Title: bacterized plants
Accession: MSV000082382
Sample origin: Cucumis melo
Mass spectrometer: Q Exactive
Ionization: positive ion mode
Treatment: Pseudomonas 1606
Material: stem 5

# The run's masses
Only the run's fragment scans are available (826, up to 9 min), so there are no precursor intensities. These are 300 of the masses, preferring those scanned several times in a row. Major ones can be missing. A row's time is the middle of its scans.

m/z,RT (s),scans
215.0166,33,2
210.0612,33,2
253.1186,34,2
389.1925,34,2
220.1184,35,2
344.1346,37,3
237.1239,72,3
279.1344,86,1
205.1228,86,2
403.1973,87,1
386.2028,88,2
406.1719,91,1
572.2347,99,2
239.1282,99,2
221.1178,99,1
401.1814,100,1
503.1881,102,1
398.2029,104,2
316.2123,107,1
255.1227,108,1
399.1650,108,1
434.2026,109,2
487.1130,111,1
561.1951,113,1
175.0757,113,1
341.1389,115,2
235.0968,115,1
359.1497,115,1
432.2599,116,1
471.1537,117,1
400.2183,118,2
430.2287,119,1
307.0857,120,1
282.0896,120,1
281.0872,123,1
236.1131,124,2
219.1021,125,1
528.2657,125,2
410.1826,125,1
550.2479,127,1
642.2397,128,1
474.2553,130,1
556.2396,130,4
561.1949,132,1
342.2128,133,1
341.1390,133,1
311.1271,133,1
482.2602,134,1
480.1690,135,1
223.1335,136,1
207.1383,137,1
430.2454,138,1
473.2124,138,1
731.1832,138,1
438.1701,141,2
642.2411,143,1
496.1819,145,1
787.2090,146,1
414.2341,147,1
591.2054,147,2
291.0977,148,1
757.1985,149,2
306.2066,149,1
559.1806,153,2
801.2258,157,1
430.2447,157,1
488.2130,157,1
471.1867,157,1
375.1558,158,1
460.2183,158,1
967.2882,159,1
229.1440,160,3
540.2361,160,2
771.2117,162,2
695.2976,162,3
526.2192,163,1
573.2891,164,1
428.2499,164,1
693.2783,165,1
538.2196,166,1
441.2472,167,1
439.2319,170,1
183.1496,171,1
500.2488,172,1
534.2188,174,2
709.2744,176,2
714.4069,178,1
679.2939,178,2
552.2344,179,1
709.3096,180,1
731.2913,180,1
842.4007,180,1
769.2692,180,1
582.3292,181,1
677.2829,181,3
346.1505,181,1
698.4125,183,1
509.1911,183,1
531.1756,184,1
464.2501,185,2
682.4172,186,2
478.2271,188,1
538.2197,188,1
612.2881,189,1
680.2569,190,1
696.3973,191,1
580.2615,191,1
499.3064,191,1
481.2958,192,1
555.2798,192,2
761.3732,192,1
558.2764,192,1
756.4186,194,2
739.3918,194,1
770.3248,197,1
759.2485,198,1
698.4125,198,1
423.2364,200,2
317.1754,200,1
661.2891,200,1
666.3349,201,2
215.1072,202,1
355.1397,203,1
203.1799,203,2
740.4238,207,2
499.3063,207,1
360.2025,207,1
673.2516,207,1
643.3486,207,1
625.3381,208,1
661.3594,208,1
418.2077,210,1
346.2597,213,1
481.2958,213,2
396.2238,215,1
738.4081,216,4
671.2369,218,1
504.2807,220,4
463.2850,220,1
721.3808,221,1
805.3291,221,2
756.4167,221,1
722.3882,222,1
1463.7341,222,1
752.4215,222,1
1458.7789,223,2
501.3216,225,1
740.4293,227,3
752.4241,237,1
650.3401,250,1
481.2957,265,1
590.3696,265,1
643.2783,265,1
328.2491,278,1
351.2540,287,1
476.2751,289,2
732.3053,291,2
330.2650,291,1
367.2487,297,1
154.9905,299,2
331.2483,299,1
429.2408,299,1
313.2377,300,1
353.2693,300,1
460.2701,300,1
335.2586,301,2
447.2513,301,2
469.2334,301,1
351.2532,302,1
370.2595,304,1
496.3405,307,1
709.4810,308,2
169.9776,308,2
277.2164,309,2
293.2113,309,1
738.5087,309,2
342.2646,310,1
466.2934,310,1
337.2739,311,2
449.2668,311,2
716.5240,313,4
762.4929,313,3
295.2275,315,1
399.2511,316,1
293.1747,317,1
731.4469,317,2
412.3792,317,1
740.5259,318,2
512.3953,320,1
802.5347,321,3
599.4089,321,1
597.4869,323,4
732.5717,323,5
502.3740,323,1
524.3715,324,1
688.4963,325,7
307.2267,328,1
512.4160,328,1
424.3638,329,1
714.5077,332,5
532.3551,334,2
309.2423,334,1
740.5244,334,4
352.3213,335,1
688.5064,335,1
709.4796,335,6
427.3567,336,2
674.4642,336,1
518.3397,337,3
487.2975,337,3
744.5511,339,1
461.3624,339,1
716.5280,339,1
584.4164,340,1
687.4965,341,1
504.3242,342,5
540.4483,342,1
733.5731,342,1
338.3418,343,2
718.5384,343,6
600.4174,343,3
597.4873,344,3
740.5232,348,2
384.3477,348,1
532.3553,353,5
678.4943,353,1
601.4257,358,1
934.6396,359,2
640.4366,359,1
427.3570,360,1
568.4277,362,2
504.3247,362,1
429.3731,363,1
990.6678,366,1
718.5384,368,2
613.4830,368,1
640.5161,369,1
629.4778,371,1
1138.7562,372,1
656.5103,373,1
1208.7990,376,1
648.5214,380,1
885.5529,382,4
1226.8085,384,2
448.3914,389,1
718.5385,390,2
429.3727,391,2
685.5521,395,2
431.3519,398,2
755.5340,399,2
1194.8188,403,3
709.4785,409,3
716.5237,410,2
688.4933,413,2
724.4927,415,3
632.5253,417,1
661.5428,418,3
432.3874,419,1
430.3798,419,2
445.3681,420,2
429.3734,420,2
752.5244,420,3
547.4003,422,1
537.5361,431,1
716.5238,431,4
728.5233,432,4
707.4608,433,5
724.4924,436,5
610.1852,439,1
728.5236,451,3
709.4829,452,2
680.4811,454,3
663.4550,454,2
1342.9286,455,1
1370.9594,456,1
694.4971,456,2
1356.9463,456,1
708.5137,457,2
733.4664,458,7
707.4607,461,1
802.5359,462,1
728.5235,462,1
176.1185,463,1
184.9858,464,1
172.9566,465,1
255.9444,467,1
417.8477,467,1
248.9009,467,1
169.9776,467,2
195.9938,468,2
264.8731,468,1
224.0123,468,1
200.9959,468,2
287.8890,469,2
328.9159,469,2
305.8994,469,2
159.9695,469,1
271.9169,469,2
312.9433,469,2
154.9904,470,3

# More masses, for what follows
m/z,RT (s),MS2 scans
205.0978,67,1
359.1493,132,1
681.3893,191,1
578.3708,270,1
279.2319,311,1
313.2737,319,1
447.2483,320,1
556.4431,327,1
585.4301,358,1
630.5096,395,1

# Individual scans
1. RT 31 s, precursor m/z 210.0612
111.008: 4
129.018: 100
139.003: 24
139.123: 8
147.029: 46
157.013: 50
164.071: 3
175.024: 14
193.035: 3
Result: Citric acid, C6H8O7, [M+NH4]+, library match (level 2). SMILES O=C(O)CC(O)(CC(=O)O)C(=O)O. Class: Organic acids and derivatives > Carboxylic acids and derivatives.
Fragment ions: 193.035 C6H9O7+ loss of NH3 | 175.024 C6H7O6+ loss of H2O + NH3 | 157.013 C6H5O5+ loss of 2 H2O + NH3 | 147.029 C5H7O5+ loss of CH5NO2 | 129.018 C5H5O4+ | 111.008 C5H3O3+

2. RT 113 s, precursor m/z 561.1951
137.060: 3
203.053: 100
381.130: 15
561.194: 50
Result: [M+Na]+ of C26H34O12; probably Tanegoside (Not validated), COc1cc(C2OCC(C(OC3OC(CO)C(O)C(O)C3O)c3ccc(O)c(OC)c3)C2CO)ccc1O or a near isomer. (p = 0.86). Class: Lignan glycosides.
Structure candidates for C26H34O12 [M+Na]+, most likely first: Tanegoside (Not validated), COc1cc(C2OCC(C(OC3OC(CO)C(O)C(O)C3O)c3ccc(O)c(OC)c3)C2CO)ccc1O: 18% | something else: 82%
Fragment ions: 561.194 precursor | 381.130 C20H22NaO6+ | 203.053 C6H12NaO6+

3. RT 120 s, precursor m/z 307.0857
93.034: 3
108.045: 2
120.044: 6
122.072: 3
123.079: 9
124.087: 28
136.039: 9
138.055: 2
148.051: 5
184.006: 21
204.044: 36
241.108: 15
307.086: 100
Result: [M+H]+ of C13H14N4O3S, probably Cc1cc(C)nc(NS(=O)(=O)c2ccc(NC=O)cc2)n1. (p = 0.73). Class: Benzene and substituted derivatives.
Structure candidates for C13H14N4O3S [M+H]+, most likely first: Cc1cc(C)nc(NS(=O)(=O)c2ccc(NC=O)cc2)n1: 73% | something else: 27%
Fragment ions: 307.086 precursor | 241.108 C13H13N4O+ loss of H2O2S | 204.044 C6H10N3O3S+ | 184.006 C7H6NO3S+ (*S(=O)(=O)c1ccc(NC=O)cc1) | 148.051 C7H6N3O+ | 138.055 C7H8NO2+ | 136.039 C7H6NO2+ | 124.087 C6H10N3+ (*Nc1nc(C)cc(C)n1) | 123.079 C6H9N3+• | 122.072 C6H8N3+ (*Nc1nc(C)cc(C)n1) | 120.044 C7H6NO+ (*c1ccc(NC=O)cc1) | 108.045 C6H6NO+ | 93.034 C6H5O+

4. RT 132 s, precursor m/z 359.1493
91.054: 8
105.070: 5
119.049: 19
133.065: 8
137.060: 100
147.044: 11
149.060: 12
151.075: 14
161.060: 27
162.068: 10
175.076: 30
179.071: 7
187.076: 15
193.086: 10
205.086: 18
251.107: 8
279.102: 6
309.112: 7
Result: [M+H-H2O]+ of C20H24O7; best candidate, uncertain: COc1cc(C(O)C(CO)Oc2ccc(C=CCO)cc2OC)ccc1O. (p = 0.59).
Structure candidates for C20H24O7 [M+H-H2O]+, most likely first: COc1cc(C(O)C(CO)Oc2ccc(C=CCO)cc2OC)ccc1O: 59% | something else: 41%
Fragment ions: 309.112 C19H17O4+ | 279.102 C18H15O3+ | 251.107 C17H15O2+ | 205.086 C12H13O3+ | 193.086 C11H13O3+ | 187.076 C12H11O2+ | 179.071 C10H11O3+ | 175.076 C11H11O2+ | 162.068 C10H10O2+• | 161.060 C10H9O2+ | 151.075 C9H11O2+ | 149.060 C9H9O2+ | 147.044 C9H7O2+ | 137.060 C8H9O2+ | 133.065 C9H9O+ | 119.049 C8H7O+ | 105.070 C8H9+ | 91.054 C7H7+

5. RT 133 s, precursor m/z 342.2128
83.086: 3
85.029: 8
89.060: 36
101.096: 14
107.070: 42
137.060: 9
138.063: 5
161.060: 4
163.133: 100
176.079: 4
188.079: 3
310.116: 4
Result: [M+NH4]+ of C14H28O8; probably CCCCOCCOCCOC1OC(CO)C(O)C(O)C1O or a near isomer. (p = 0.74). Class: Organooxygen compounds.
Fragment ions: 163.133 C8H19O3+ | 161.060 C10H9O2+ | 137.060 C8H9O2+ | 107.070 C4H11O3+ | 101.096 C6H13O+ | 89.060 C4H9O2+ | 85.029 C4H5O2+

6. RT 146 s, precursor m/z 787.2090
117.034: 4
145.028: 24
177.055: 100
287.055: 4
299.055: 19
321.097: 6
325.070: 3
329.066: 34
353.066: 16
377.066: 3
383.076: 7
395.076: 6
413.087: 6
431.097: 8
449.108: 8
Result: COc1cc(C=CC(=O)OCC2OC(OC3C(c4c(O)cc5oc(-c6ccc(O)c(O)c6)cc(=O)c5c4O)OC(CO)C(O)C3O)C(O)C(O)C2O)ccc1O or a close isomer (C37H38O19, [M+H]+). (p = 0.99). Class: Flavonoids.
Structure candidates for C37H38O19 [M+H]+, most likely first: COc1cc(C=CC(=O)OCC2OC(OC3C(c4c(O)cc5oc(-c6ccc(O)c(O)c6)cc(=O)c5c4O)OC(CO)C(O)C3O)C(O)C(O)C2O)ccc1O: 19% | 7-O-(6-feruoylglucosyl)isoorientin, COc1cc(C=CC(=O)OCC2OC(Oc3cc4oc(-c5ccc(O)c(O)c5)cc(=O)c4c(O)c3C3OC(CO)C(O)C(O)C3O)C(O)C(O)C2O)ccc1O: 8% | something else: 73%
Fragment ions: 449.108 C21H21O11+ | 431.097 C21H19O10+ | 413.087 C21H17O9+ | 395.076 C21H15O8+ | 383.076 C20H15O8+ | 353.066 C19H13O7+ | 329.066 C17H13O7+ | 321.097 C16H17O7+ | 299.055 C16H11O6+ | 177.055 C10H9O3+ | 145.028 C9H5O2+

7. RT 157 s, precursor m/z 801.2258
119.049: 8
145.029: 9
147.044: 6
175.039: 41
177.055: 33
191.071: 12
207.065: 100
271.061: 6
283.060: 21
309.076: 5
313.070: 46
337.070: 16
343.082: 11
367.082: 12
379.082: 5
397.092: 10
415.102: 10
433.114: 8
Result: [M+H]+ of C38H40O19; a weak lead is 6'''-O-Sinapoylsaponarin, COc1cc(C=CC(=O)OCC2OC(Oc3cc4oc(-c5ccc(O)cc5)cc(=O)c4c(O)c3C3OC(CO)C(O)C(O)C3O)C(O)C(O)C2O)cc(OC)c1O or something close to it. (p = 0.52). Class: Flavonoids.
Structure candidates for C38H40O19 [M+H]+, most likely first: 6'''-O-Sinapoylsaponarin, COc1cc(C=CC(=O)OCC2OC(Oc3cc4oc(-c5ccc(O)cc5)cc(=O)c4c(O)c3C3OC(CO)C(O)C(O)C3O)C(O)C(O)C2O)cc(OC)c1O: 15% | 2''-O-(6-sinapoylglucosyl)isovitexin, COc1cc(C=CC(=O)OCC2OC(OC3C(c4c(O)cc5oc(-c6ccc(O)cc6)cc(=O)c5c4O)OC(CO)C(O)C3O)C(O)C(O)C2O)cc(OC)c1O: 9% | something else: 76%
Fragment ions: 433.114 C21H21O10+ | 415.102 C21H19O9+ | 397.092 C21H17O8+ | 379.082 C21H15O7+ | 367.082 C20H15O7+ | 343.082 C18H15O7+ | 337.070 C19H13O6+ | 313.070 C17H13O6+ | 309.076 C18H13O5+ | 283.060 C16H11O5+ | 271.061 C15H11O5+ | 207.065 C11H11O4+ | 191.071 C11H11O3+ | 177.055 C10H9O3+ | 175.039 C10H7O3+ | 147.044 C9H7O2+ | 145.029 C9H5O2+ | 119.049 C8H7O+

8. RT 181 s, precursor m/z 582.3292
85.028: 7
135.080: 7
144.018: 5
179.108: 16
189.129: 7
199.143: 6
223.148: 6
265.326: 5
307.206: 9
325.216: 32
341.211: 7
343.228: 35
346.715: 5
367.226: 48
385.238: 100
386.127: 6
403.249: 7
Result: [M+NH4]+ of C30H44O10; a weak lead is CC(=O)C1C(O)CC2(C)C3CC=C4C(CC(OC5OC(CO)C(O)C(O)C5O)C(=O)C4(C)C)C3(C)C(=O)CC12C or something close to it. (p = 0.51).
Structure candidates for C30H44O10 [M+NH4]+, most likely first: CC(=O)C1C(O)CC2(C)C3CC=C4C(CC(OC5OC(CO)C(O)C(O)C5O)C(=O)C4(C)C)C3(C)C(=O)CC12C: 39% | something else: 61%
Fragment ions: 403.249 C24H35O5+ | 385.238 C24H33O4+ | 343.228 C22H31O3+ | 341.211 C22H29O3+ | 325.216 C22H29O2+ | 307.206 C22H27O+ | 223.148 C17H19+ | 135.080 C9H11O+ | 85.028 C4H5O2+

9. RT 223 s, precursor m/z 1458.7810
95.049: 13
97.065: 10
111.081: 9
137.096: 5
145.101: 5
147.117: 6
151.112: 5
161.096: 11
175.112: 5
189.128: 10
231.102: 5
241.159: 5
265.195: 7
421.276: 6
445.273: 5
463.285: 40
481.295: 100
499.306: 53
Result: [2M+NH4]+ of C38H56O13; a weak lead is Cucurbitacin B 2-O-beta-D-glucoside, CC(=O)OC(C)(C)C=CC(=O)C(C)(O)C1C(O)CC2(C)C3CC=C4C(CC(OC5OC(CO)C(O)C(O)C5O)C(=O)C4(C)C)C3(C)C(=O)CC12C or something close to it. (p = 0.69). Class: Steroids and steroid derivatives. Another ion of the same compound would help confirm this.
Fragment ions: 499.306 C30H43O6+ | 481.295 C30H41O5+ | 463.285 C30H39O4+ | 445.273 C30H37O3+ | 265.195 C20H25+ | 241.159 C17H21O+ | 231.102 C14H15O3+ | 189.128 C13H17O+ | 175.112 C12H15O+ | 161.096 C11H13O+ | 151.112 C10H15O+ | 147.117 C11H15+ | 145.101 C11H13+ | 137.096 C9H13O+ | 111.081 C7H11O+ | 97.065 C6H9O+ | 95.049 C6H7O+

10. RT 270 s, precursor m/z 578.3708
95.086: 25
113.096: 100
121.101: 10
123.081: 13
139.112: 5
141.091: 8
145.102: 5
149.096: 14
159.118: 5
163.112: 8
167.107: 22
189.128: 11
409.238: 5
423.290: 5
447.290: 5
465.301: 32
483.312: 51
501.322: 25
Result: [M+NH4]+ of C32H48O8. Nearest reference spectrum Dihydrocucurbitacin b, CC(=O)OC(C)(C)CCC(=O)C(C)(O)C1C(O)CC2(C)C3CC=C4C(CC(O)C(=O)C4(C)C)C3(C)C(=O)CC12C; the fit is partial, so an isomer is as likely. Class: Lipids and lipid-like molecules > Steroids and steroid derivatives.
Fragment ions: 501.322 C30H45O6+ loss of C2H7NO2 | 483.312 C30H43O5+ | 465.301 C30H41O4+ | 447.290 C30H39O3+ | 189.128 C13H17O+ | 167.107 C10H15O2+ | 163.112 C11H15O+ | 159.118 C12H15+ | 149.096 C10H13O+ | 145.102 C11H13+ | 141.091 C8H13O2+ | 139.112 C9H15O+ | 123.081 C8H11O+ | 121.101 C9H13+ | 113.096 C7H13O+ | 95.086 C7H11+

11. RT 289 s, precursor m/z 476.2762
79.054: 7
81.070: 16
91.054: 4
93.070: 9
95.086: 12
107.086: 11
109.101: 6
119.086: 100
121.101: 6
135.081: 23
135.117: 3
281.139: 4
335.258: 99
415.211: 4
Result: [M+H]+ of LPE 18:3, C23H42NO7P (rule-based lipid annotation).
Fragment ions: 335.258 C21H35O3+ | 135.081 C9H11O+ | 121.101 C9H13+ | 119.086 C9H11+ | 109.101 C8H13+ | 107.086 C8H11+ | 95.086 C7H11+ | 93.070 C7H9+ | 91.054 C7H7+ | 81.070 C6H9+ | 79.054 C6H7+

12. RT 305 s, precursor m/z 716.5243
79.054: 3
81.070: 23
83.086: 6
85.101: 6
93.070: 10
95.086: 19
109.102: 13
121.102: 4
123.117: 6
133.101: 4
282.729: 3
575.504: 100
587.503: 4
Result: PE 34:2, C39H74NO8P, [M+H]+; phosphatidylethanolamine by its class-specific fragments.
Fragment ions: 587.503 C38H67O4+ | 575.504 C37H67O4+ | 123.117 C9H15+ | 121.102 C9H13+ | 109.102 C8H13+ | 95.086 C7H11+ | 93.070 C7H9+ | 85.101 C6H13+ | 83.086 C6H11+ | 81.070 C6H9+

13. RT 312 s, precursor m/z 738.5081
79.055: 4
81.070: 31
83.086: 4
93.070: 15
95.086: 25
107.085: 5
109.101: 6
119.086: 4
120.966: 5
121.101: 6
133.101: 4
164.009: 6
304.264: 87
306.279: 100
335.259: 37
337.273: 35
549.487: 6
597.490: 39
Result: Appears at about the same time as scan 12, and together they fit one molecule, C39H74NO8P, as [M+H]+ there and [M+Na]+ here. Going by this scan only: PE 36:5, C41H72NO8P, [M+H]+; phosphatidylethanolamine by its class-specific fragments. Only the total of carbons and double bonds is known.
Fragment ions: 597.490 C39H65O4+ | 549.487 C35H65O4+ | 337.273 C21H37O3+ | 335.259 C21H35O3+ | 306.279 C20H36NO+ | 304.264 C20H34NO+ | 121.101 C9H13+ | 109.101 C8H13+ | 107.085 C8H11+ | 95.086 C7H11+ | 93.070 C7H9+ | 81.070 C6H9+ | 79.055 C6H7+

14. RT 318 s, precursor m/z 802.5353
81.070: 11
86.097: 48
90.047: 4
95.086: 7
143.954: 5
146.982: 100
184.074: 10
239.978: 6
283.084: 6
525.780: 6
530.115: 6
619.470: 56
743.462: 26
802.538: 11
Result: [M+Na]+ of PC 36:5, C44H78NO8P. (p = 0.91).
Fragment ions: 802.538 precursor | 743.462 C41H69NaO8P+ loss of C3H9N | 146.982 C2H5NaO4P+ | 95.086 C7H11+ | 86.097 C5H12N+ | 81.070 C6H9+

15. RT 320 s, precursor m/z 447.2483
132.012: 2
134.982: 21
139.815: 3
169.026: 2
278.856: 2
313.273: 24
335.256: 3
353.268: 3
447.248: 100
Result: [M+Na]+ of C20H41O7P; a weak lead is CCCCCCCCCCCCCCCC(=O)OCC(O)COP(=O)(O)OC or something close to it. (p = 0.59). Class: Glycerophospholipids.
Fragment ions: 447.248 precursor | 353.268 C19H38NaO4+ loss of CH3O3P | 335.256 C19H36NaO3+ | 313.273 C19H37O3+ | 134.982 CH5NaO4P+

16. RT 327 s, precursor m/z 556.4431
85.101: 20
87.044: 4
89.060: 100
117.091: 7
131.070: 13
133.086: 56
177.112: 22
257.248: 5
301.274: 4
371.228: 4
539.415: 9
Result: [M+NH4]+ of C28H58O9; a weak lead is Octaethylene glycol monododecyl ether, CCCCCCCCCCCCOCCOCCOCCOCCOCCOCCOCCOCCO or something close to it. (p = 0.58). Class: Organooxygen compounds.
Fragment ions: 539.415 C28H59O9+ loss of NH3 | 371.228 C16H35O9+ | 301.274 C18H37O3+ | 257.248 C16H33O2+ | 177.112 C8H17O4+ | 133.086 C6H13O3+ | 131.070 C6H11O3+ | 117.091 C6H13O2+ | 89.060 C4H9O2+ | 85.101 C6H13+

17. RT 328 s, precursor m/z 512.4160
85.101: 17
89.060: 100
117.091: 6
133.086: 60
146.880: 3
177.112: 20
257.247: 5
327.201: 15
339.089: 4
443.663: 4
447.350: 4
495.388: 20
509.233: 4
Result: [M+NH4]+ of C26H54O8; a weak lead is Dodecylheptaglycol, CCCCCCCCCCCCOCCOCCOCCOCCOCCOCCOCCO or something close to it. (p = 0.69). Class: Organooxygen compounds.
Fragment ions: 495.388 C26H55O8+ loss of NH3 | 327.201 C14H31O8+ | 257.247 C16H33O2+ | 177.112 C8H17O4+ | 133.086 C6H13O3+ | 117.091 C6H13O2+ | 89.060 C4H9O2+ | 85.101 C6H13+

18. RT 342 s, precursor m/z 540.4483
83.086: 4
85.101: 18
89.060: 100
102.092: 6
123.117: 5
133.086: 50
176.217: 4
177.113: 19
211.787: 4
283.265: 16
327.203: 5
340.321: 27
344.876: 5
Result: [M+NH4]+ of C28H58O8; a weak lead is CCCCCCCCCCCCCCOCCOCCOCCOCCOCCOCCOCCO or something close to it. (p = 0.54). Class: Organooxygen compounds.
Fragment ions: 123.117 C9H15+ | 85.101 C6H13+

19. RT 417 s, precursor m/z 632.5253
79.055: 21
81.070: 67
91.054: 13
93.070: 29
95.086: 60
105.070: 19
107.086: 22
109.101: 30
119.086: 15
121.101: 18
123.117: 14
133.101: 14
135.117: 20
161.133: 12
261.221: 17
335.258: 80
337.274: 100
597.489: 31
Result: The fragments point to diacylglycerol: DG 18:2_18:3, C39H66O5, [M+NH4]+.
Fragment ions: 597.489 C39H65O4+ loss of H2O + NH3 | 337.274 C21H37O3+ | 335.258 C21H35O3+ | 261.221 C18H29O+ | 161.133 C12H17+ | 135.117 C10H15+ | 133.101 C10H13+ | 123.117 C9H15+ | 121.101 C9H13+ | 119.086 C9H11+ | 109.101 C8H13+ | 107.086 C8H11+ | 105.070 C8H9+ | 95.086 C7H11+ | 93.070 C7H9+ | 91.054 C7H7+ | 81.070 C6H9+ | 79.055 C6H7+

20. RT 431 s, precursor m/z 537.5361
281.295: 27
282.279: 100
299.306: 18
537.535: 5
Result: [M+H]+ of C34H68N2O2; probably N-[2-(hexadecanoylamino)ethyl]hexadecanamide, CCCCCCCCCCCCCCCC(=O)NCCNC(=O)CCCCCCCCCCCCCCC or a near isomer. (p = 0.73). Class: Fatty Acyls.
Fragment ions: 537.535 precursor | 299.306 C18H39N2O+ | 282.279 C18H36NO+ | 281.295 C18H37N2+

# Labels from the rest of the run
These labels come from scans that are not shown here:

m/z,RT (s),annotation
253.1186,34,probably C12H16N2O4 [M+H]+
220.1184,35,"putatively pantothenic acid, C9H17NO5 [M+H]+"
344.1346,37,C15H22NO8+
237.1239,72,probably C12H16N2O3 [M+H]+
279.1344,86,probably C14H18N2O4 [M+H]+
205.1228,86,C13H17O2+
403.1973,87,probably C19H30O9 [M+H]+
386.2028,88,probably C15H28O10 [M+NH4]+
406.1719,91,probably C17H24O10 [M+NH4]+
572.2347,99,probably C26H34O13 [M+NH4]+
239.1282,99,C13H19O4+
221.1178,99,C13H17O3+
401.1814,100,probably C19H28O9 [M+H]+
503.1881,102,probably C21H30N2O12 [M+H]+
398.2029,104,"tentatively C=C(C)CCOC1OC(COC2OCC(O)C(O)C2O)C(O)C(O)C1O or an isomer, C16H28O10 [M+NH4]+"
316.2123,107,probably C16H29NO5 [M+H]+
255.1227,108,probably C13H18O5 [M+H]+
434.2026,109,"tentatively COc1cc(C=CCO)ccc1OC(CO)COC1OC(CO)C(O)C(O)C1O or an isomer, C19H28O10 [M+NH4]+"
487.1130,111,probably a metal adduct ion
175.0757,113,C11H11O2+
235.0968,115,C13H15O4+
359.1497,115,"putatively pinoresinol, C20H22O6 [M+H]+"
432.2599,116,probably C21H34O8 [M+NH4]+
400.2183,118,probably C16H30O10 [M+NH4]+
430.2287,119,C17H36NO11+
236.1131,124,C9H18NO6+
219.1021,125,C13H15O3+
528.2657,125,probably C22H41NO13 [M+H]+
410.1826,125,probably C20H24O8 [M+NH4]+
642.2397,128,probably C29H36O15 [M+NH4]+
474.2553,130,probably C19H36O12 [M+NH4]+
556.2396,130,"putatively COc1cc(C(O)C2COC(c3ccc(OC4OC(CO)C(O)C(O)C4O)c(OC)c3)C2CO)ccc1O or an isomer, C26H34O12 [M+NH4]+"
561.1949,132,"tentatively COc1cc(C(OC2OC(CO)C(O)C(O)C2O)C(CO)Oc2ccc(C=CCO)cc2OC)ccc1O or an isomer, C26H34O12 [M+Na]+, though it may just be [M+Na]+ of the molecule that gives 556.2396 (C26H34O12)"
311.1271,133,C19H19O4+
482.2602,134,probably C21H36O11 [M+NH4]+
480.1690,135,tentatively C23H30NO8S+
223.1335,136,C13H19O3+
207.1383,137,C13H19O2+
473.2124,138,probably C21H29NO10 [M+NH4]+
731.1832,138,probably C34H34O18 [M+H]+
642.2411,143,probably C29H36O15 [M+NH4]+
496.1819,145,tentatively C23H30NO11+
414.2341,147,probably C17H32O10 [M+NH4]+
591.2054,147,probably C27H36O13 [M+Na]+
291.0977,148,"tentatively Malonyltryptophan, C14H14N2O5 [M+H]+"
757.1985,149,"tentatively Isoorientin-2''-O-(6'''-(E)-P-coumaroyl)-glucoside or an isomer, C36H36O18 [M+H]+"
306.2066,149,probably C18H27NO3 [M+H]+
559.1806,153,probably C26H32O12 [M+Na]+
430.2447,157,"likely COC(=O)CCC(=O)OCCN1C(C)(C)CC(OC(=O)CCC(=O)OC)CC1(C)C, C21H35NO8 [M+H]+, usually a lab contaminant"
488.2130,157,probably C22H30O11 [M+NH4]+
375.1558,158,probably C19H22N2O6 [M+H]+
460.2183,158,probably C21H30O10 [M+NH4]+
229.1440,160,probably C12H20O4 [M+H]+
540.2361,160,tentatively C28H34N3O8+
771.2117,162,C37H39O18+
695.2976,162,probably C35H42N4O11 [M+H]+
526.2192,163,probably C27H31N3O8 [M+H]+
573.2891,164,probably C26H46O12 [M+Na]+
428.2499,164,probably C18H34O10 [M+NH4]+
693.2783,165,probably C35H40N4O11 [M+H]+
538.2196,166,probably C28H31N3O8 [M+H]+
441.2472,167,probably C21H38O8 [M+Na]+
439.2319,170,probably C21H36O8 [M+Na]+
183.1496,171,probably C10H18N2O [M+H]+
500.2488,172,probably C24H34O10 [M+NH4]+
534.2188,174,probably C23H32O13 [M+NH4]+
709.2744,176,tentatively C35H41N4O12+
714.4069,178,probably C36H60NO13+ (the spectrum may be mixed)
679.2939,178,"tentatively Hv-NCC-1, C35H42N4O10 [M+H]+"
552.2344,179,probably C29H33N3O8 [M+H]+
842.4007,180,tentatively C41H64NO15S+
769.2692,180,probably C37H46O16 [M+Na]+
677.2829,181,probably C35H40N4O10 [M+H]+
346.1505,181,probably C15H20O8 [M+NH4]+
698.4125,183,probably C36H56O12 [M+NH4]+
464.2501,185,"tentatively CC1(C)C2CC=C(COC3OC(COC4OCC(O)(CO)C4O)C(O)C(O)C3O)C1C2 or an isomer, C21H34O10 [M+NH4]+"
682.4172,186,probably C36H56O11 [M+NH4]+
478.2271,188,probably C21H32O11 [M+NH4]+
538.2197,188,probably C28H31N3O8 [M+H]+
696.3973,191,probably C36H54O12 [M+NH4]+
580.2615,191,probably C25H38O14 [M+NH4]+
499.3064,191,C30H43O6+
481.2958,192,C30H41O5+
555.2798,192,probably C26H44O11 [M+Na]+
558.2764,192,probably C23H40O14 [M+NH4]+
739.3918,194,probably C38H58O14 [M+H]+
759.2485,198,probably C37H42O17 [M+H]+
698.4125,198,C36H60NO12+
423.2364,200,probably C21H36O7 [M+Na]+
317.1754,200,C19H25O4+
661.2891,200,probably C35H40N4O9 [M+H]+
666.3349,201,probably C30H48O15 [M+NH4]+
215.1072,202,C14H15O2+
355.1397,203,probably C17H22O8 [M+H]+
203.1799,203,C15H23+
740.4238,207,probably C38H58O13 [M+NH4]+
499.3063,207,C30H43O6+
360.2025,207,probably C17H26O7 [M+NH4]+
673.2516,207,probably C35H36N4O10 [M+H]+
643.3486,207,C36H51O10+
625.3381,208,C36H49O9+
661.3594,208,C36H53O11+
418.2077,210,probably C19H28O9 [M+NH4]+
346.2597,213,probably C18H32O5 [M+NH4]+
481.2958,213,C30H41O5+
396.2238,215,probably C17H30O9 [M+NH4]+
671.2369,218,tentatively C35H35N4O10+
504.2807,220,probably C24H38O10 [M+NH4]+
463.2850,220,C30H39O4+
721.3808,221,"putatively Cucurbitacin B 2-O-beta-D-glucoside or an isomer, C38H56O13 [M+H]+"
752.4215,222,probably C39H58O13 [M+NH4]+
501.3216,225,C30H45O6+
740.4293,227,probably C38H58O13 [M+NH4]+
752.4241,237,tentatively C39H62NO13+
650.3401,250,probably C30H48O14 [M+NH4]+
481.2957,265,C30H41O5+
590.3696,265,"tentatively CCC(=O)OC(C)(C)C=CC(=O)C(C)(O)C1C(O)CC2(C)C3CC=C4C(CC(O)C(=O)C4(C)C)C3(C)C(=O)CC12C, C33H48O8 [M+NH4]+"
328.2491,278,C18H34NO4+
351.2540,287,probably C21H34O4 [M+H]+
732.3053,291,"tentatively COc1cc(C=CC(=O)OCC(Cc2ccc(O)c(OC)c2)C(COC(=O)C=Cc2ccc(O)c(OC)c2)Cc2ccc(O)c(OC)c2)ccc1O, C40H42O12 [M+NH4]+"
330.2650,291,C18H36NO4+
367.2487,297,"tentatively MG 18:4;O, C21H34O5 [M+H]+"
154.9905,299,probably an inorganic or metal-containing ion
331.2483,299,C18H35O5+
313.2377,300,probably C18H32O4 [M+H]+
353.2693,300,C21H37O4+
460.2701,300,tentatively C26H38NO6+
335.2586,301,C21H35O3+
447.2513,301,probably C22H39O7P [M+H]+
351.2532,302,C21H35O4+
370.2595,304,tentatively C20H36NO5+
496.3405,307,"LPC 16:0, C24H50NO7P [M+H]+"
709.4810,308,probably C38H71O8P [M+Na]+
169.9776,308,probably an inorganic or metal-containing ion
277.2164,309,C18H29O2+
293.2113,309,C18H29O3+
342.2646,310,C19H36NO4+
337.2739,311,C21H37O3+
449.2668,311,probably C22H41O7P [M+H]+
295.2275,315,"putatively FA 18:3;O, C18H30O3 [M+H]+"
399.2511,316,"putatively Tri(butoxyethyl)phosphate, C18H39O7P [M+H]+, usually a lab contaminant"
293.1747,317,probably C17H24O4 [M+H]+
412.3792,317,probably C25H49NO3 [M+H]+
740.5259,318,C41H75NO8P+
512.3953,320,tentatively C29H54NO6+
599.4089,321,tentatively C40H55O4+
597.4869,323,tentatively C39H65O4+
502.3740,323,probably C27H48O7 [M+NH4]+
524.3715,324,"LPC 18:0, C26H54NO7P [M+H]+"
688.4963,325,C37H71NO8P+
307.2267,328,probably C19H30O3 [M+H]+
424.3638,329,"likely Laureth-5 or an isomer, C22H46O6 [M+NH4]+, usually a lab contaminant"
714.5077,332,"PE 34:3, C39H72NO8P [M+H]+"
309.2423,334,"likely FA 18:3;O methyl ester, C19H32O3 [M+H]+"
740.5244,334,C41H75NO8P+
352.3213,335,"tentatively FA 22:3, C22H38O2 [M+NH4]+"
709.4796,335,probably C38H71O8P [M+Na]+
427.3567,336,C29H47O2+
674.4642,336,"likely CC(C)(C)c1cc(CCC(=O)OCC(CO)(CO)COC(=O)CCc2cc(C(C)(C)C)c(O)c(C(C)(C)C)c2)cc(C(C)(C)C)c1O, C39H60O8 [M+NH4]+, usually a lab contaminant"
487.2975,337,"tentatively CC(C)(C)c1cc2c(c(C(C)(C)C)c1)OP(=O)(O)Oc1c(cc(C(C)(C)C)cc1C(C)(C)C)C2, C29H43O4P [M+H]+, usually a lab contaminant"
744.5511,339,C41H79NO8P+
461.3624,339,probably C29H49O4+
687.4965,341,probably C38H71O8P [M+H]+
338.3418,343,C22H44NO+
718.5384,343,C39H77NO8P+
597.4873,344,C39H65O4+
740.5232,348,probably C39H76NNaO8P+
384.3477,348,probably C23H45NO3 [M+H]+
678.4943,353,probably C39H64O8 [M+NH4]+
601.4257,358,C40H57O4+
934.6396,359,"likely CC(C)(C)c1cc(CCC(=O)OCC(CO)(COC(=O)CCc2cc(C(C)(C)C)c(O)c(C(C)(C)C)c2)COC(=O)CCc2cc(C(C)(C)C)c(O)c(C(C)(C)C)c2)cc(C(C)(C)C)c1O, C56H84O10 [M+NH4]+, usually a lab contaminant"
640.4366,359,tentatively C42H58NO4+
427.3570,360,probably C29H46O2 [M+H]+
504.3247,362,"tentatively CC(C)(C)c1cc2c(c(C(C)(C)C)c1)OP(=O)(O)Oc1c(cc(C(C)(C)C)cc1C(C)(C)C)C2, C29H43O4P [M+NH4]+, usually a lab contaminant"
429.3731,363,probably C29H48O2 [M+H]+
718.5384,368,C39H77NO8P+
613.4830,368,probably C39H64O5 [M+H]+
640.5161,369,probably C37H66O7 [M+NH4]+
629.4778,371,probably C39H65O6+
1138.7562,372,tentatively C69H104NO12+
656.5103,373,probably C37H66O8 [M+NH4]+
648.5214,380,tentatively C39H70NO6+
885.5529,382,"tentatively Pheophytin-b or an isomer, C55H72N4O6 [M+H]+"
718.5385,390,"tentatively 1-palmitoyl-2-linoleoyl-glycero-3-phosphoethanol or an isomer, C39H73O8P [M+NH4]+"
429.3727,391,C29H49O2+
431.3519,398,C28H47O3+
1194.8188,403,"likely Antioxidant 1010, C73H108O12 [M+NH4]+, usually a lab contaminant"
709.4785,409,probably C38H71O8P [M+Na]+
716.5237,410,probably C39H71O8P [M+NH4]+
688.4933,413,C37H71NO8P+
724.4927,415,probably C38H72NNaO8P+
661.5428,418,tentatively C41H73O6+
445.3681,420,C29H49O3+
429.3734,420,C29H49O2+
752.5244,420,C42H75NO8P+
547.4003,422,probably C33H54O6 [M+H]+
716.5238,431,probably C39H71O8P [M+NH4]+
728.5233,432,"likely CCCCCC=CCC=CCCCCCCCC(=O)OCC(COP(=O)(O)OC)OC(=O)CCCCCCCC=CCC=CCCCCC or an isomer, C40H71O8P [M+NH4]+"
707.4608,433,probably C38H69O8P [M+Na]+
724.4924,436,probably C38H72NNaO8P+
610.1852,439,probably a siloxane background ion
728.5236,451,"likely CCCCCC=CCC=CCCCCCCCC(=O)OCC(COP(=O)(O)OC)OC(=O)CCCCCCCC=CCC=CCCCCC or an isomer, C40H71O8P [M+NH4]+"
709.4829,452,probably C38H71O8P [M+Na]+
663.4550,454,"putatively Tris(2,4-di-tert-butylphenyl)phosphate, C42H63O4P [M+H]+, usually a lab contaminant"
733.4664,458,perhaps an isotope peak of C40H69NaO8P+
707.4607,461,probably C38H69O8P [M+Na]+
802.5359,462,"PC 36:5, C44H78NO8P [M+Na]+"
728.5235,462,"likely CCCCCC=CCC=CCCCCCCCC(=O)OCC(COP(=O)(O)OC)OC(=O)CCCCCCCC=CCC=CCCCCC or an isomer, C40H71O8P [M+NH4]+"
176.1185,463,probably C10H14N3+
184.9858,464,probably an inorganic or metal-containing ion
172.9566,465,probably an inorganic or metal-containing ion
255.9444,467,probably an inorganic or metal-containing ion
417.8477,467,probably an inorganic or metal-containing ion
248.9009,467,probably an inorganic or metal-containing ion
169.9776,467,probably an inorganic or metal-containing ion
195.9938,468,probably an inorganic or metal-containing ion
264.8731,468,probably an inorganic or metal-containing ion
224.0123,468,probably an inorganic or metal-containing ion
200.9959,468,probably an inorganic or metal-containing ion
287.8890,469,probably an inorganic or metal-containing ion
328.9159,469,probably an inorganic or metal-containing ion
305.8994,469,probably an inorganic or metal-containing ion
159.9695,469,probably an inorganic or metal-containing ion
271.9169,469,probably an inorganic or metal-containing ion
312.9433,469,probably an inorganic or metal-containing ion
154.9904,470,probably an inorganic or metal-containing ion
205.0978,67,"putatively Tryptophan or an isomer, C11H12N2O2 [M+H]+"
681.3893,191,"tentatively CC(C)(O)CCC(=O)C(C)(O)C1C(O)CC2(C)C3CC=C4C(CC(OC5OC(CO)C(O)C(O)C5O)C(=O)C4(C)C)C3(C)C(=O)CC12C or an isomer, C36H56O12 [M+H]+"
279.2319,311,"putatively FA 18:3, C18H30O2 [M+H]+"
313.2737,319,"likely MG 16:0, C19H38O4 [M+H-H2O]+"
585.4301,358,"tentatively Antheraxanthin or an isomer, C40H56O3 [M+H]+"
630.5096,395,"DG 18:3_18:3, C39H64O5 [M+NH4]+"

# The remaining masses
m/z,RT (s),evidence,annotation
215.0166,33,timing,probably [M+Na]+ of the molecule that gives 210.0612 (putatively Citric acid)
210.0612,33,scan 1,"putatively Citric acid, C6H8O7 [M+NH4]+"
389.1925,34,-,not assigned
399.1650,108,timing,probably [M+H-H2O]+ of the molecule that gives 434.2026 (tentatively COc1cc(C=CCO)ccc1OC(CO)COC1OC(CO)C(O)C(O)C1O or an isomer)
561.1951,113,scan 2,"likely Tanegoside (Not validated) or an isomer, C26H34O12 [M+Na]+"
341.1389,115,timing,probably [M+H-H2O]+ of the molecule that gives 359.1497 (putatively pinoresinol)
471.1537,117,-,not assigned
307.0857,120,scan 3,"likely Cc1cc(C)nc(NS(=O)(=O)c2ccc(NC=O)cc2)n1, C13H14N4O3S [M+H]+"
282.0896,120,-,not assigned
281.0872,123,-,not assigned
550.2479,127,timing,probably [M+Na]+ of the molecule that gives 528.2657 (C22H41NO13)
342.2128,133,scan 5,"likely CCCCOCCOCCOC1OC(CO)C(O)C(O)C1O or an isomer, C14H28O8 [M+NH4]+, usually a lab contaminant"
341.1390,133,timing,probably [M+H-2H2O]+ of the molecule that gives 359.1493 (tentatively COc1cc(C(O)C(CO)Oc2ccc(C=CCO)cc2OC)ccc1O)
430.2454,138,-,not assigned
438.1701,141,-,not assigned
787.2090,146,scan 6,"COc1cc(C=CC(=O)OCC2OC(OC3C(c4c(O)cc5oc(-c6ccc(O)c(O)c6)cc(=O)c5c4O)OC(CO)C(O)C3O)C(O)C(O)C2O)ccc1O or an isomer, C37H38O19 [M+H]+"
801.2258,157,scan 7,"tentatively 6'''-O-Sinapoylsaponarin or an isomer, C38H40O19 [M+H]+"
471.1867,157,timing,probably [M+H]+ of the molecule that gives 488.2130 (C22H30O11)
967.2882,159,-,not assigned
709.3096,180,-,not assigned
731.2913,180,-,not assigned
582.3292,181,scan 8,"tentatively CC(=O)C1C(O)CC2(C)C3CC=C4C(CC(OC5OC(CO)C(O)C(O)C5O)C(=O)C4(C)C)C3(C)C(=O)CC12C or an isomer, C30H44O10 [M+NH4]+"
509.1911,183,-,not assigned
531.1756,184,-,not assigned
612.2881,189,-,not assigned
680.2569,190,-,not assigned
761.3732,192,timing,probably [M+Na]+ of the molecule that gives 739.3918 (C38H58O14)
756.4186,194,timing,probably [M+NH4]+ of the molecule that gives 739.3918 (C38H58O14)
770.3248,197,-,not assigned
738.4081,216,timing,probably [M+NH4]+ of the molecule that gives 721.3808 (putatively Cucurbitacin B 2-O-beta-D-glucoside or an isomer)
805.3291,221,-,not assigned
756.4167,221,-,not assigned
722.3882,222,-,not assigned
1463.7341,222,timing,probably [2M+Na]+ of the molecule that gives 721.3808 (putatively Cucurbitacin B 2-O-beta-D-glucoside or an isomer)
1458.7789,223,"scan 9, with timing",probably [2M+NH4]+ of the molecule that gives 721.3808 (putatively Cucurbitacin B 2-O-beta-D-glucoside or an isomer)
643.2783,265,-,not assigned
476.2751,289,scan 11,"LPE 18:3, C23H42NO7P [M+H]+"
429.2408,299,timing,probably [M+H-H2O]+ of the molecule that gives 447.2513 (C22H39O7P)
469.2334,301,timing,probably [M+Na]+ of the molecule that gives 447.2513 (C22H39O7P)
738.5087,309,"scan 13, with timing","PE 36:5, C41H72NO8P [M+H]+, though it may just be [M+Na]+ of the molecule that gives 716.5240 (PE 34:2)"
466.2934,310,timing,probably [M+NH4]+ of the molecule that gives 449.2668 (C22H41O7P)
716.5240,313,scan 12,"PE 34:2, C39H74NO8P [M+H]+"
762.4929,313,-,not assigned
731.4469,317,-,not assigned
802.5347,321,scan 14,"PC 36:5, C44H78NO8P [M+Na]+"
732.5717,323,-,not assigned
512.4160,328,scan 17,"tentatively Dodecylheptaglycol or an isomer, C26H54O8 [M+NH4]+, usually a lab contaminant"
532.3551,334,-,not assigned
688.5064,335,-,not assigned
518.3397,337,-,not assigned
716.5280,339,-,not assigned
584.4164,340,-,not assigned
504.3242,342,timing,"probably [M+NH4]+ of the molecule that gives 487.2975 (C29H43O4P), usually a lab contaminant"
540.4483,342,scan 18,"tentatively CCCCCCCCCCCCCCOCCOCCOCCOCCOCCOCCOCCO or an isomer, C28H58O8 [M+NH4]+, usually a lab contaminant"
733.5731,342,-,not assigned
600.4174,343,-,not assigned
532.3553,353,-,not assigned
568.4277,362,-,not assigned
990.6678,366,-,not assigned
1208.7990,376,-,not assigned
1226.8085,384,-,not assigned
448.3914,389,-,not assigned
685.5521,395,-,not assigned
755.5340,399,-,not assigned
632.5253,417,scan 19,"DG 18:2_18:3, C39H66O5 [M+NH4]+"
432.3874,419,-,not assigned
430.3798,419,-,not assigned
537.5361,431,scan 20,"likely N-[2-(hexadecanoylamino)ethyl]hexadecanamide or an isomer, C34H68N2O2 [M+H]+, usually a lab contaminant"
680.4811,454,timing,"probably [M+NH4]+ of the molecule that gives 663.4550 (putatively Tris(2,4-di-tert-butylphenyl)phosphate), usually a lab contaminant"
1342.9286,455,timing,"probably [2M+NH4]+ of the molecule that gives 663.4550 (putatively Tris(2,4-di-tert-butylphenyl)phosphate), usually a lab contaminant"
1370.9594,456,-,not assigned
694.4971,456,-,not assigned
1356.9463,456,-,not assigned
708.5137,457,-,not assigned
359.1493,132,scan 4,"tentatively COc1cc(C(O)C(CO)Oc2ccc(C=CCO)cc2OC)ccc1O, C20H24O7 [M+H-H2O]+"
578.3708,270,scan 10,"tentatively Dihydrocucurbitacin b or an isomer, C32H48O8 [M+NH4]+"
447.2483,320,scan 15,"tentatively CCCCCCCCCCCCCCCC(=O)OCC(O)COP(=O)(O)OC or an isomer, C20H41O7P [M+Na]+"
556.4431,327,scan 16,"tentatively Octaethylene glycol monododecyl ether or an isomer, C28H58O9 [M+NH4]+, usually a lab contaminant"

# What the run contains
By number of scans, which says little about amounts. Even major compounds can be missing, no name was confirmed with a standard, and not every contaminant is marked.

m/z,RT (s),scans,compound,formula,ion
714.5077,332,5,PE 34:3,C39H72NO8P,[M+H]+
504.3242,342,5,"tentatively CC(C)(C)c1cc2c(c(C(C)(C)C)c1)OP(=O)(O)Oc1c(cc(C(C)(C)C)cc1C(C)(C)C)C2, usually a lab contaminant",C29H43O4P,probably [M+NH4]+
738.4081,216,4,putatively Cucurbitacin B 2-O-beta-D-glucoside or an isomer,C38H56O13,probably [M+NH4]+
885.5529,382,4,tentatively Pheophytin-b or an isomer,C55H72N4O6,[M+H]+
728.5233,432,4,likely CCCCCC=CCC=CCCCCCCCC(=O)OCC(COP(=O)(O)OC)OC(=O)CCCCCCCC=CCC=CCCCCC or an isomer,C40H71O8P,[M+NH4]+
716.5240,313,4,PE 34:2,C39H74NO8P,[M+H]+
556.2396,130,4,putatively COc1cc(C(O)C2COC(c3ccc(OC4OC(CO)C(O)C(O)C4O)c(OC)c3)C2CO)ccc1O or an isomer,C26H34O12,[M+NH4]+
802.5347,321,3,PC 36:5,C44H78NO8P,[M+Na]+
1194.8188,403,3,"likely Antioxidant 1010, usually a lab contaminant",C73H108O12,[M+NH4]+
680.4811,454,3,"putatively Tris(2,4-di-tert-butylphenyl)phosphate, usually a lab contaminant",C42H63O4P,probably [M+NH4]+
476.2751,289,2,LPE 18:3,C23H42NO7P,[M+H]+
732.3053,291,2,tentatively COc1cc(C=CC(=O)OCC(Cc2ccc(O)c(OC)c2)C(COC(=O)C=Cc2ccc(O)c(OC)c2)Cc2ccc(O)c(OC)c2)ccc1O,C40H42O12,[M+NH4]+
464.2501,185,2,tentatively CC1(C)C2CC=C(COC3OC(COC4OCC(O)(CO)C4O)C(O)C(O)C3O)C1C2 or an isomer,C21H34O10,[M+NH4]+
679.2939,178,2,tentatively Hv-NCC-1,C35H42N4O10,[M+H]+
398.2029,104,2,tentatively C=C(C)CCOC1OC(COC2OCC(O)C(O)C2O)C(O)C(O)C1O or an isomer,C16H28O10,[M+NH4]+
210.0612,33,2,putatively Citric acid,C6H8O7,[M+NH4]+
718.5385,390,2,tentatively 1-palmitoyl-2-linoleoyl-glycero-3-phosphoethanol or an isomer,C39H73O8P,[M+NH4]+
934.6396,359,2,"likely CC(C)(C)c1cc(CCC(=O)OCC(CO)(COC(=O)CCc2cc(C(C)(C)C)c(O)c(C(C)(C)C)c2)COC(=O)CCc2cc(C(C)(C)C)c(O)c(C(C)(C)C)c2)cc(C(C)(C)C)c1O, usually a lab contaminant",C56H84O10,[M+NH4]+
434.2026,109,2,tentatively COc1cc(C=CCO)ccc1OC(CO)COC1OC(CO)C(O)C(O)C1O or an isomer,C19H28O10,[M+NH4]+
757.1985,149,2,tentatively Isoorientin-2''-O-(6'''-(E)-P-coumaroyl)-glucoside or an isomer,C36H36O18,[M+H]+
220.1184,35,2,putatively pantothenic acid,C9H17NO5,[M+H]+
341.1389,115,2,putatively pinoresinol,C20H22O6,probably [M+H-H2O]+
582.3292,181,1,tentatively CC(=O)C1C(O)CC2(C)C3CC=C4C(CC(OC5OC(CO)C(O)C(O)C5O)C(=O)C4(C)C)C3(C)C(=O)CC12C or an isomer,C30H44O10,[M+NH4]+
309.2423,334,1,likely FA 18:3;O methyl ester,C19H32O3,[M+H]+
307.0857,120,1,likely Cc1cc(C)nc(NS(=O)(=O)c2ccc(NC=O)cc2)n1,C13H14N4O3S,[M+H]+
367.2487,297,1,tentatively MG 18:4;O,C21H34O5,[M+H]+
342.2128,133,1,"likely CCCCOCCOCCOC1OC(CO)C(O)C(O)C1O or an isomer, usually a lab contaminant",C14H28O8,[M+NH4]+
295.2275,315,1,putatively FA 18:3;O,C18H30O3,[M+H]+
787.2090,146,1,COc1cc(C=CC(=O)OCC2OC(OC3C(c4c(O)cc5oc(-c6ccc(O)c(O)c6)cc(=O)c5c4O)OC(CO)C(O)C3O)C(O)C(O)C2O)ccc1O or an isomer,C37H38O19,[M+H]+
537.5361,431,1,"likely N-[2-(hexadecanoylamino)ethyl]hexadecanamide or an isomer, usually a lab contaminant",C34H68N2O2,[M+H]+
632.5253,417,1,DG 18:2_18:3,C39H66O5,[M+NH4]+
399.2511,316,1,"putatively Tri(butoxyethyl)phosphate, usually a lab contaminant",C18H39O7P,[M+H]+
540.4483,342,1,"tentatively CCCCCCCCCCCCCCOCCOCCOCCOCCOCCOCCOCCO or an isomer, usually a lab contaminant",C28H58O8,[M+NH4]+
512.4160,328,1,"tentatively Dodecylheptaglycol or an isomer, usually a lab contaminant",C26H54O8,[M+NH4]+
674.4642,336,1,"likely CC(C)(C)c1cc(CCC(=O)OCC(CO)(CO)COC(=O)CCc2cc(C(C)(C)C)c(O)c(C(C)(C)C)c2)cc(C(C)(C)C)c1O, usually a lab contaminant",C39H60O8,[M+NH4]+
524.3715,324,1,LPC 18:0,C26H54NO7P,[M+H]+
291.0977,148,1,tentatively Malonyltryptophan,C14H14N2O5,[M+H]+
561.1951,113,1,likely Tanegoside (Not validated) or an isomer,C26H34O12,[M+Na]+
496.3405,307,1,LPC 16:0,C24H50NO7P,[M+H]+
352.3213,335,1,tentatively FA 22:3,C22H38O2,[M+NH4]+
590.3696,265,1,tentatively CCC(=O)OC(C)(C)C=CC(=O)C(C)(O)C1C(O)CC2(C)C3CC=C4C(CC(O)C(=O)C4(C)C)C3(C)C(=O)CC12C,C33H48O8,[M+NH4]+
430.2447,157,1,"likely COC(=O)CCC(=O)OCCN1C(C)(C)CC(OC(=O)CCC(=O)OC)CC1(C)C, usually a lab contaminant",C21H35NO8,[M+H]+
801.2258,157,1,tentatively 6'''-O-Sinapoylsaponarin or an isomer,C38H40O19,[M+H]+
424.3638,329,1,"likely Laureth-5 or an isomer, usually a lab contaminant",C22H46O6,[M+NH4]+
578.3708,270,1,tentatively Dihydrocucurbitacin b or an isomer,C32H48O8,[M+NH4]+
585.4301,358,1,tentatively Antheraxanthin or an isomer,C40H56O3,[M+H]+
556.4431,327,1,"tentatively Octaethylene glycol monododecyl ether or an isomer, usually a lab contaminant",C28H58O9,[M+NH4]+
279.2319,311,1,putatively FA 18:3,C18H30O2,[M+H]+
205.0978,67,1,putatively Tryptophan or an isomer,C11H12N2O2,[M+H]+
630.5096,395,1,DG 18:3_18:3,C39H64O5,[M+NH4]+
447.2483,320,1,tentatively CCCCCCCCCCCCCCCC(=O)OCC(O)COP(=O)(O)OC or an isomer,C20H41O7P,[M+Na]+
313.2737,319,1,likely MG 16:0,C19H38O4,[M+H-H2O]+
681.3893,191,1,tentatively CC(C)(O)CCC(=O)C(C)(O)C1C(O)CC2(C)C3CC=C4C(CC(OC5OC(CO)C(O)C(O)C5O)C(=O)C4(C)C)C3(C)C(=O)CC12C or an isomer,C36H56O12,[M+H]+
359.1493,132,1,tentatively COc1cc(C(O)C(CO)Oc2ccc(C=CCO)cc2OC)ccc1O,C20H24O7,[M+H-H2O]+